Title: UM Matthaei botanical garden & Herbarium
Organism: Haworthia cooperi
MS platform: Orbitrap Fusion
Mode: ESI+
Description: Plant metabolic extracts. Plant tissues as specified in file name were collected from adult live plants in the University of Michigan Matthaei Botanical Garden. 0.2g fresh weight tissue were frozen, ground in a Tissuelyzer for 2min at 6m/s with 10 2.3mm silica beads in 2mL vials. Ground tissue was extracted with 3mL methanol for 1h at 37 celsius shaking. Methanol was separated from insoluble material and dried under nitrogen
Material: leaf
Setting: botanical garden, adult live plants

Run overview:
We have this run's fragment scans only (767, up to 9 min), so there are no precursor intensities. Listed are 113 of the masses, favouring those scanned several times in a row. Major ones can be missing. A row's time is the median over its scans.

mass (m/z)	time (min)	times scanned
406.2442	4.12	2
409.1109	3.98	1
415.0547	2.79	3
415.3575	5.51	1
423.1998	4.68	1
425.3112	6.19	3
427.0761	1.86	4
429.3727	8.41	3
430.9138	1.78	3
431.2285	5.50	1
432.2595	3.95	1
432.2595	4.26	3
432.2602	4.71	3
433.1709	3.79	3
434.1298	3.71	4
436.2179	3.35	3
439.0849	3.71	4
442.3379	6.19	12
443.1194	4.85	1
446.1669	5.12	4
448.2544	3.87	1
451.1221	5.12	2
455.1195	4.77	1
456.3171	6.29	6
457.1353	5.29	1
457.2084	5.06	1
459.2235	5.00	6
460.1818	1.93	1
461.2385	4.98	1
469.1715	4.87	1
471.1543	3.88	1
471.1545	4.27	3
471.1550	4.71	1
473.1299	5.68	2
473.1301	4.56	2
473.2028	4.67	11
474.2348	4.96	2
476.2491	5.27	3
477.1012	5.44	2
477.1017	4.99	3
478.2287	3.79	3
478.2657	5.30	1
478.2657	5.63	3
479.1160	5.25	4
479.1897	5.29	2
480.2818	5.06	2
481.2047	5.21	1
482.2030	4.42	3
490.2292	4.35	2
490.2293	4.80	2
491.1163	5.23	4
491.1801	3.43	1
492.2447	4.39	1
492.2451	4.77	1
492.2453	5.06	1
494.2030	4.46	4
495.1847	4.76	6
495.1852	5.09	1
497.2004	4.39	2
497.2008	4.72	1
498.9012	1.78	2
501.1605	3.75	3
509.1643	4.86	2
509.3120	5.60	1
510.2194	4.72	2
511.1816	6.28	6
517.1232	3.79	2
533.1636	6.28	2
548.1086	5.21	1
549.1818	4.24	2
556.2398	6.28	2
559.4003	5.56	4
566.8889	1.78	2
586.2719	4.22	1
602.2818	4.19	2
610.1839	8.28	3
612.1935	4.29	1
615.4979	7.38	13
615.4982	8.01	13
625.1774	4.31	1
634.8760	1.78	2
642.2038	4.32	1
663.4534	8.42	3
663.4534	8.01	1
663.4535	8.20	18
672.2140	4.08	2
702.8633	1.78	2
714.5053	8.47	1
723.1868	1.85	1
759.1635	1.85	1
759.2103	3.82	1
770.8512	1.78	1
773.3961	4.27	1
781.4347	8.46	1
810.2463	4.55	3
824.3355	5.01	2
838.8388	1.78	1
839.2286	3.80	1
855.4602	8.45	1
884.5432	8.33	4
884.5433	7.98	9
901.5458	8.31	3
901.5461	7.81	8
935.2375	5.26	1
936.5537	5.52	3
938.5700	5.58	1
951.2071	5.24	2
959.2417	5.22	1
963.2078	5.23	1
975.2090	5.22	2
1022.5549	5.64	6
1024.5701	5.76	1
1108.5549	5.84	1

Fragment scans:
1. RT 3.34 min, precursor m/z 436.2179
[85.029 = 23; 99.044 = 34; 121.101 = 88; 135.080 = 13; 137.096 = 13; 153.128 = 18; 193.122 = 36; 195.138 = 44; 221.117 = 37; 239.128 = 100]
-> Likely formula C19H30O10 ([M+NH4]+, ion C19H34NO10+).
Annotated peaks:
- 85.029: C4H5O2+
- 99.044: C5H7O2+
- 121.101: C9H13+
- 135.080: C9H11O+
- 137.096: C9H13O+
- 153.128: C10H17O+
- 193.122: C12H17O2+
- 195.138: C12H19O2+
- 221.117: C13H17O3+
- 239.128: C13H19O4+

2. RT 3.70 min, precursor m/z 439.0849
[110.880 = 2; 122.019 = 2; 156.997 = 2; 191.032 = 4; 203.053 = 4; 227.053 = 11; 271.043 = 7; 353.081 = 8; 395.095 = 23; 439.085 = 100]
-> Likely formula C17H20O12 ([M+Na]+, ion C17H20NaO12+).
Annotated peaks:
- 191.032: C8H8NaO4+
- 203.053: C6H12NaO6+
- 227.053: C8H12NaO6+
- 271.043: C9H12NaO8+
- 395.095: C16H20NaO10+ loss of CO2
- 439.085: precursor

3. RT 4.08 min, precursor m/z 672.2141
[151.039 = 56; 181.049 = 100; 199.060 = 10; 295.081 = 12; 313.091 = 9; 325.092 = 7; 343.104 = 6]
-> Tentatively COc1cc2ccc1OC1OC(COC(=O)c3cc(OC)c(c(OC)c3)OC3OC(COC2=O)C(O)C(O)C3O)C(O)C(O)C1O or a related isomer (C29H34O17, [M+NH4]+). Likely class: Tannins.
Annotated peaks:
- 151.039: C8H7O3+
- 181.049: C9H9O4+
- 199.060: C9H11O5+
- 295.081: C14H15O7+
- 313.091: C14H17O8+
- 325.092: C15H17O8+
- 343.104: C15H19O9+

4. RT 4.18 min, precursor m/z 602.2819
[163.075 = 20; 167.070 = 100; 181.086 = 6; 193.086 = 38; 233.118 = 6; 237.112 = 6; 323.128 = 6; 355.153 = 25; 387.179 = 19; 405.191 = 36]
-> Tentatively COc1cc(CC(CO)C(COC2OC(CO)C(O)C(O)C2O)Cc2cc(OC)c(O)c(OC)c2)cc(OC)c1O or a related isomer (C28H40O13, [M+NH4]+). Likely class: Lignan glycosides.
Possible structures for C28H40O13 [M+NH4]+ (probability):
- 23% COc1cc(CC(CO)C(COC2OC(CO)C(O)C(O)C2O)Cc2cc(OC)c(O)c(OC)c2)cc(OC)c1O
- 4% COCC(Cc1cc(OC)c(O)c(OC)c1)C(COC1OC(CO)C(O)C(O)C1O)Cc1cc(O)c(O)c(OC)c1
- 3% COc1cc(CC(CO)C(CO)Cc2cc(OC)c(OC3OC(CO)C(O)C(O)C3O)c(OC)c2)cc(OC)c1O
- 70% none of these
Annotated peaks:
- 163.075: C10H11O2+
- 167.070: C9H11O3+
- 181.086: C10H13O3+
- 193.086: C11H13O3+
- 233.118: C14H17O3+
- 237.112: C13H17O4+
- 323.128: C20H19O4+
- 405.191: C22H29O7+

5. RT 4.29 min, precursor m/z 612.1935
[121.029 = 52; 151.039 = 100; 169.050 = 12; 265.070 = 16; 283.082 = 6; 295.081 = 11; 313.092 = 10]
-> Likely COc1cc2ccc1OC1OC(COC(=O)c3ccc(cc3)OC3OC(COC2=O)C(O)C(O)C3O)C(O)C(O)C1O or a close isomer (C27H30O15, [M+NH4]+). Likely class: Tannins.
Annotated peaks:
- 121.029: C7H5O2+
- 151.039: C8H7O3+
- 169.050: C8H9O4+
- 265.070: C13H13O6+
- 283.082: C13H15O7+
- 295.081: C14H15O7+
- 313.092: C14H17O8+

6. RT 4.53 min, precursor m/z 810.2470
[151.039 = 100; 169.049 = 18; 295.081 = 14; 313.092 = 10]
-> Likely formula C36H40O20 ([M+NH4]+, ion C36H44NO20+).
Possible structures for C36H40O20 [M+NH4]+ (probability):
- 10% COc1cc(C(=O)OCC2OC(Oc3ccc(C(=O)OCC4OC(Oc5ccc(C(=O)O)cc5OC)C(O)C(O)C4O)cc3OC)C(O)C(O)C2O)ccc1O (in silico)
- 90% none of these
Annotated peaks:
- 151.039: C8H7O3+
- 169.049: C8H9O4+
- 295.081: C14H15O7+
- 313.092: C14H17O8+

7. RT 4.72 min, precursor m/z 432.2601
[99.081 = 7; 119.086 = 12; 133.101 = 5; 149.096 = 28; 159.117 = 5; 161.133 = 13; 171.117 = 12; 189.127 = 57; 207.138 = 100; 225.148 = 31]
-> Likely formula C21H34O8 ([M+NH4]+, ion C21H38NO8+). Likely class: Prenol lipids. A better scan would help confirm this.
Annotated peaks:
- 99.081: C6H11O+
- 119.086: C9H11+
- 133.101: C10H13+
- 149.096: C10H13O+
- 159.117: C12H15+
- 161.133: C12H17+
- 171.117: C13H15+
- 189.127: C13H17O+
- 207.138: C13H19O2+
- 225.148: C13H21O3+

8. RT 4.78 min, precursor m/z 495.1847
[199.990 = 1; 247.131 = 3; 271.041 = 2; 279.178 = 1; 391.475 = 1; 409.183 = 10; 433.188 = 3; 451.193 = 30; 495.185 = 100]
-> Likely formula C22H32O11 ([M+Na]+, ion C22H32NaO11+).
Annotated peaks:
- 247.131: C13H20NaO3+
- 409.183: C19H30NaO8+ loss of C3H2O3
- 451.193: C21H32NaO9+ loss of CO2
- 495.185: precursor

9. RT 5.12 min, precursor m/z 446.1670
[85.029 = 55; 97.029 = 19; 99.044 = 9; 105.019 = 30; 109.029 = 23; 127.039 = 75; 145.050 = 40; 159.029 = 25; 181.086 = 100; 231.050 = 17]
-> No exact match. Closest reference: a known compound, Cc1cc(OC2OC(COC(=O)CC(=O)O)C(O)C(O)C2O)c(C(C)C)cc1O ([M+NH4]+ 432.1864), shifted by +13.9793 (+O -H2). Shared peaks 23, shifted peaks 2. Ion C19H28NO11+, neutral C19H24O11. Most simply CH2 oxidized to a carbonyl, position undetermined. The link is tentative.
Annotated peaks:
- 85.029: C4H5O2+
- 97.029: C5H5O2+
- 99.044: C5H7O2+
- 105.019: C3H5O4+
- 109.029: C6H5O2+
- 127.039: C6H7O3+
- 145.050: C6H9O4+
- 159.029: C6H7O5+
- 231.050: C9H11O7+

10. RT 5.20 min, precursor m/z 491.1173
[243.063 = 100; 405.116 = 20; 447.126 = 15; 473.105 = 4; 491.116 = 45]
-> Likely formula C21H24O12 ([M+Na]+, ion C21H24NaO12+).
Annotated peaks:
- 243.063: C12H12NaO4+
- 405.116: C18H22NaO9+ loss of C3H2O3
- 447.126: C20H24NaO10+ loss of CO2
- 473.105: C21H22NaO11+ loss of H2O
- 491.116: precursor

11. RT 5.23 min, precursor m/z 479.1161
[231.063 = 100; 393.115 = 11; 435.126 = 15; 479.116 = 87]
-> Likely formula C20H24O12 ([M+Na]+, ion C20H24NaO12+).
Annotated peaks:
- 231.063: C11H12NaO4+
- 393.115: C17H22NaO9+ loss of C3H2O3
- 435.126: C19H24NaO10+ loss of CO2
- 479.116: precursor

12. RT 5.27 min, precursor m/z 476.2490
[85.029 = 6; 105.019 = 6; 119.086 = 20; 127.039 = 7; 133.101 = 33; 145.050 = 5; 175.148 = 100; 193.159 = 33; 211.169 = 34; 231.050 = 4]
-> Likely formula C22H34O10 ([M+NH4]+, ion C22H38NO10+).
Possible structures for C22H34O10 [M+NH4]+ (probability):
- 38% CC1=CC(=O)CC(C)(C)C1CCC(C)OC1OC(COC(=O)CC(=O)O)C(O)C(O)C1O
- 4% CC(=O)CCC1=C(C)CC(OC2OC(COC(=O)CC(=O)O)C(O)C(O)C2O)CC1(C)C (in silico)
- 58% none of these
Annotated peaks:
- 85.029: C4H5O2+
- 105.019: C3H5O4+
- 119.086: C9H11+
- 127.039: C6H7O3+
- 133.101: C10H13+
- 145.050: C6H9O4+
- 175.148: C13H19+
- 193.159: C13H21O+
- 211.169: C13H23O2+
- 231.050: C9H11O7+

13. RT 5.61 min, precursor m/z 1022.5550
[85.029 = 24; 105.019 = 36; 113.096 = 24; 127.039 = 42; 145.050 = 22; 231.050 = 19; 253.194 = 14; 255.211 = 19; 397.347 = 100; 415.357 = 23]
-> Likely formula C49H80O21 ([M+NH4]+, ion C49H84NO21+).
Annotated peaks:
- 85.029: C4H5O2+
- 105.019: C3H5O4+
- 113.096: C7H13O+
- 127.039: C6H7O3+
- 145.050: C6H9O4+
- 231.050: C9H11O7+
- 253.194: C19H25+
- 255.211: C19H27+
- 397.347: C28H45O+
- 415.357: C28H47O2+

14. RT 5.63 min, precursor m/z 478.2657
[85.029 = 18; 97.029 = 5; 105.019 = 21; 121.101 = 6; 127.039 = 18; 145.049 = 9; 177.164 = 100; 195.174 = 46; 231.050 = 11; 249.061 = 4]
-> Likely formula C22H36O10 ([M+NH4]+, ion C22H40NO10+).
Annotated peaks:
- 85.029: C4H5O2+
- 97.029: C5H5O2+
- 105.019: C3H5O4+
- 121.101: C9H13+
- 127.039: C6H7O3+
- 145.049: C6H9O4+
- 177.164: C13H21+
- 195.174: C13H23O+
- 231.050: C9H11O7+
- 249.061: C9H13O8+

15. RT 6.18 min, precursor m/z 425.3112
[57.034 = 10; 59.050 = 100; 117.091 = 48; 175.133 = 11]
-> C21H44O8, seen as [M+H]+. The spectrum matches PPG (7), CC(O)COC(C)COC(C)COC(C)COC(C)COC(C)COC(C)CO (MSI level 2). Isomers are not excluded.
Annotated peaks:
- 57.034: C3H5O+
- 59.050: C3H7O+
- 117.091: C6H13O2+
- 175.133: C9H19O3+

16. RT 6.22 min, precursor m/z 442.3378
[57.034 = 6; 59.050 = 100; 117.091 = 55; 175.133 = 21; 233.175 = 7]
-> Elutes with scan 15, and the two masses fit one molecule, C21H44O8, as [M+H]+ there and [M+NH4]+ here. Likely PPG (7), CC(O)COC(C)COC(C)COC(C)COC(C)COC(C)COC(C)CO (C21H44O8, [M+NH4]+). Likely class: Organooxygen compounds.
Possible structures for C21H44O8 [M+NH4]+ (probability):
- 86% PPG (7), CC(O)COC(C)COC(C)COC(C)COC(C)COC(C)COC(C)CO
- 3% CC(O)COCC(C)OCC(C)OCC(C)OCC(C)OCC(C)OCC(C)O
- 11% none of these
Annotated peaks:
- 57.034: C3H5O+
- 59.050: C3H7O+
- 117.091: C6H13O2+
- 175.133: C9H19O3+
- 233.175: C12H25O4+

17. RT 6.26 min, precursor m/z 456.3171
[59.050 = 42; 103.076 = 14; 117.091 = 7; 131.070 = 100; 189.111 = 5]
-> Likely formula C21H42O9 ([M+NH4]+, ion C21H46NO9+). Likely class: Organooxygen compounds.
Possible structures for C21H42O9 [M+NH4]+ (probability):
- 15% CC(O)COC(C)COC(C)COC(C)COC(C)COC(C)COC(C)C(=O)O (in silico)
- 5% CC(O)COC(C)COC(C)COC(C)COC(C)COC(C)COCCC(=O)O
- 80% none of these
Annotated peaks:
- 59.050: C3H7O+
- 103.076: C5H11O2+
- 117.091: C6H13O2+
- 131.070: C6H11O3+

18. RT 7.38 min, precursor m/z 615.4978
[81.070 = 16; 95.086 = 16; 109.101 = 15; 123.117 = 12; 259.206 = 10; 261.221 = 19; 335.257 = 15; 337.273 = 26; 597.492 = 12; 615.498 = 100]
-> Likely formula C39H66O5 ([M+H]+, ion C39H67O5+).
Annotated peaks:
- 81.070: C6H9+
- 95.086: C7H11+
- 109.101: C8H13+
- 123.117: C9H15+
- 259.206: C18H27O+
- 261.221: C18H29O+
- 335.257: C21H35O3+
- 337.273: C21H37O3+
- 615.498: precursor

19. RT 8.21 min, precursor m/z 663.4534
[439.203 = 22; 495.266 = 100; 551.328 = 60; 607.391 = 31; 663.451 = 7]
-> [M+H]+, C42H63O4P, CC(C)(C)c1ccc(OP(=O)(Oc2ccc(C(C)(C)C)cc2C(C)(C)C)Oc2ccc(C(C)(C)C)cc2C(C)(C)C)c(C(C)(C)C)c1, Tris(2,4-di-tert-butylphenyl)phosphate [level 2] No standard was run, so an isomer is possible. Belongs to Organic acids and derivatives / Organic phosphoric acids and derivatives.
Annotated peaks:
- 439.203: C26H32O4P+
- 495.266: C30H40O4P+
- 551.328: C34H48O4P+
- 607.391: C38H56O4P+ loss of C4H8
- 663.451: precursor

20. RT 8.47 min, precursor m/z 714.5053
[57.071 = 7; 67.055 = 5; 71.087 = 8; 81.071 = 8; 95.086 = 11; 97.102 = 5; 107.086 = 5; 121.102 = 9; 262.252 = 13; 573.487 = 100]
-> phosphatidylethanolamine; PE 34:3; C39H72NO8P; [M+H]+. Sum composition; the individual chains are not resolved.
Annotated peaks:
- 57.071: C4H9+
- 67.055: C5H7+
- 71.087: C5H11+
- 81.071: C6H9+
- 95.086: C7H11+
- 97.102: C7H13+
- 107.086: C8H11+
- 121.102: C9H13+
- 262.252: C18H32N+
- 573.487: C37H65O4+

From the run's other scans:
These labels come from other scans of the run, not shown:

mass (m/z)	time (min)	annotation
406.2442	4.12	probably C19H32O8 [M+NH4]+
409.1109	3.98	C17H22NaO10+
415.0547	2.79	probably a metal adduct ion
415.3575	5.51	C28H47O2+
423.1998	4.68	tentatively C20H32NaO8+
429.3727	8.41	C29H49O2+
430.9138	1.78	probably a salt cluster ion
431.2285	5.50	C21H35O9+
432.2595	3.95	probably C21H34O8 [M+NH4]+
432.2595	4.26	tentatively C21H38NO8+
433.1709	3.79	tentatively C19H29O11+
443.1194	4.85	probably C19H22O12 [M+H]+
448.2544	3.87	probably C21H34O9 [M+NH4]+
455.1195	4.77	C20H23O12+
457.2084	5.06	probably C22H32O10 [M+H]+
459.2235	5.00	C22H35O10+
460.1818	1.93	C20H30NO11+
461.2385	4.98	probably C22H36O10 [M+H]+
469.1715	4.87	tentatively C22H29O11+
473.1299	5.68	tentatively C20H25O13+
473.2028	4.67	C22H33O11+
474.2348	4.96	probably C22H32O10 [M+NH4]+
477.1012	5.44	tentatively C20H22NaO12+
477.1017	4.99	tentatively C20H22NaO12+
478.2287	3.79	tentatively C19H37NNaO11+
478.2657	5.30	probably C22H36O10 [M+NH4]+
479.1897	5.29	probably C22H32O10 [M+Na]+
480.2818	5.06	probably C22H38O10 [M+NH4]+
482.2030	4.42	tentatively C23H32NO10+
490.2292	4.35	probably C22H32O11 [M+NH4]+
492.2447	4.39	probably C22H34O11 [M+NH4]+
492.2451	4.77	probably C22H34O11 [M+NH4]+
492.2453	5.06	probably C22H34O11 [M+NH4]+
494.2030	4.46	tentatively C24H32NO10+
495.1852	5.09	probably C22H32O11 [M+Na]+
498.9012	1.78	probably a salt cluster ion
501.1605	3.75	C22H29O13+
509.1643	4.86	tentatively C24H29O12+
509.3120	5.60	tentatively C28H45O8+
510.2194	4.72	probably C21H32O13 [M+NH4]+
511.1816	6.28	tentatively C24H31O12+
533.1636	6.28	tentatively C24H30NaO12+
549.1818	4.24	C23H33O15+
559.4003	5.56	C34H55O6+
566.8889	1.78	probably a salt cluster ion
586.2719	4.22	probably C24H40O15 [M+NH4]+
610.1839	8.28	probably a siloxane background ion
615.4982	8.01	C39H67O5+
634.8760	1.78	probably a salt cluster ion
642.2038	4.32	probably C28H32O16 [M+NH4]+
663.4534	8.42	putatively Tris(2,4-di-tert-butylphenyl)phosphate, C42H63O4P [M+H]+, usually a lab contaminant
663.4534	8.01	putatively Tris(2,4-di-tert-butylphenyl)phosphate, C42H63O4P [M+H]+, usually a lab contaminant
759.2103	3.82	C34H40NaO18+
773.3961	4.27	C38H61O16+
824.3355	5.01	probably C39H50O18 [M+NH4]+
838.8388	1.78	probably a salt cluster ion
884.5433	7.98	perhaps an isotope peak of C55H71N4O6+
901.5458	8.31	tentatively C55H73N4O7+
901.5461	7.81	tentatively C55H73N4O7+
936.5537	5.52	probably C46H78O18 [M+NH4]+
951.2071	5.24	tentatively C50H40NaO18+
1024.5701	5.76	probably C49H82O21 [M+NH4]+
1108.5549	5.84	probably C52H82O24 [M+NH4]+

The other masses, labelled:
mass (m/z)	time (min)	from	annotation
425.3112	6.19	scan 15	putatively PPG (7), C21H44O8 [M+H]+, usually a lab contaminant
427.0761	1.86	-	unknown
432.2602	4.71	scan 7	probably C21H34O8 [M+NH4]+
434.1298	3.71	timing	probably [M+NH4]+ of the molecule that gives 439.0849 (C17H20O12)
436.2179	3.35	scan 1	probably C19H30O10 [M+NH4]+
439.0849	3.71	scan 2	probably C17H20O12 [M+Na]+
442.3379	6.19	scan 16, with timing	probably [M+NH4]+ of the molecule that gives 425.3112 (putatively PPG (7)), usually a lab contaminant
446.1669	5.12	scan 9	probably C19H24O11 [M+NH4]+
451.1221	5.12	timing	probably [M+Na]+ of the molecule that gives 446.1669 (C19H24O11)
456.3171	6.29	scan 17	probably C21H42O9 [M+NH4]+
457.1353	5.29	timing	probably [M+H]+ of the molecule that gives 479.1160 (C20H24O12)
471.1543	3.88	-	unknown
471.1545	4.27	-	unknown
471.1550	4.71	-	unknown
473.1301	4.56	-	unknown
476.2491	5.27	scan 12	probably C22H34O10 [M+NH4]+
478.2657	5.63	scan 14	probably C22H36O10 [M+NH4]+
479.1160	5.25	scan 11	probably C20H24O12 [M+Na]+
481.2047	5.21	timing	probably [M+Na]+ of the molecule that gives 476.2491 (C22H34O10)
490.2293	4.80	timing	probably [M+NH4]+ of the molecule that gives 495.1847 (C22H32O11)
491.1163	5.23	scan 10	probably C21H24O12 [M+Na]+
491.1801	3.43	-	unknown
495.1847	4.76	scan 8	probably C22H32O11 [M+Na]+
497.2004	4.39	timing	probably [M+Na]+ of the molecule that gives 492.2447 (C22H34O11)
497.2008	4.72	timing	probably [M+Na]+ of the molecule that gives 492.2451 (C22H34O11)
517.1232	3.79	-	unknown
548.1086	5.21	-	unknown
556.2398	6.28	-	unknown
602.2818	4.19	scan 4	tentatively COc1cc(CC(CO)C(COC2OC(CO)C(O)C(O)C2O)Cc2cc(OC)c(O)c(OC)c2)cc(OC)c1O or an isomer, C28H40O13 [M+NH4]+
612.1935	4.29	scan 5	likely COc1cc2ccc1OC1OC(COC(=O)c3ccc(cc3)OC3OC(COC2=O)C(O)C(O)C3O)C(O)C(O)C1O or an isomer, C27H30O15 [M+NH4]+
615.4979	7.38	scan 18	probably C39H66O5 [M+H]+
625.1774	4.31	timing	probably [M+H]+ of the molecule that gives 642.2038 (C28H32O16)
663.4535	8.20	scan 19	putatively Tris(2,4-di-tert-butylphenyl)phosphate, C42H63O4P [M+H]+, usually a lab contaminant
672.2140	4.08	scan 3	tentatively COc1cc2ccc1OC1OC(COC(=O)c3cc(OC)c(c(OC)c3)OC3OC(COC2=O)C(O)C(O)C3O)C(O)C(O)C1O or an isomer, C29H34O17 [M+NH4]+
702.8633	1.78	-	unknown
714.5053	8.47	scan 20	PE 34:3, C39H72NO8P [M+H]+
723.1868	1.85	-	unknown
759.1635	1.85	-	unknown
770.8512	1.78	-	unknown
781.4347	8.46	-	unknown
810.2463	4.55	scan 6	probably C36H40O20 [M+NH4]+
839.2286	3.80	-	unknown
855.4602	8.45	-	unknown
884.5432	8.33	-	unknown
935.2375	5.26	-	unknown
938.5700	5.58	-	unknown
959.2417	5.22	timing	probably [2M+Na]+ of the molecule that gives 491.1163 (C21H24O12)
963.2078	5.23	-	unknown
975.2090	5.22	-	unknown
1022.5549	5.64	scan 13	probably C49H80O21 [M+NH4]+

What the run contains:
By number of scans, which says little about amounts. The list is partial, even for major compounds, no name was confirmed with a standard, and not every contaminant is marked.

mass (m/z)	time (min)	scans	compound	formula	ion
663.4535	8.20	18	putatively Tris(2,4-di-tert-butylphenyl)phosphate, usually a lab contaminant	C42H63O4P	[M+H]+
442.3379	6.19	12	putatively PPG (7), usually a lab contaminant	C21H44O8	probably [M+NH4]+
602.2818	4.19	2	tentatively COc1cc(CC(CO)C(COC2OC(CO)C(O)C(O)C2O)Cc2cc(OC)c(O)c(OC)c2)cc(OC)c1O or an isomer	C28H40O13	[M+NH4]+
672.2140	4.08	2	tentatively COc1cc2ccc1OC1OC(COC(=O)c3cc(OC)c(c(OC)c3)OC3OC(COC2=O)C(O)C(O)C3O)C(O)C(O)C1O or an isomer	C29H34O17	[M+NH4]+
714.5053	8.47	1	PE 34:3	C39H72NO8P	[M+H]+
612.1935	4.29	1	likely COc1cc2ccc1OC1OC(COC(=O)c3ccc(cc3)OC3OC(COC2=O)C(O)C(O)C3O)C(O)C(O)C1O or an isomer	C27H30O15	[M+NH4]+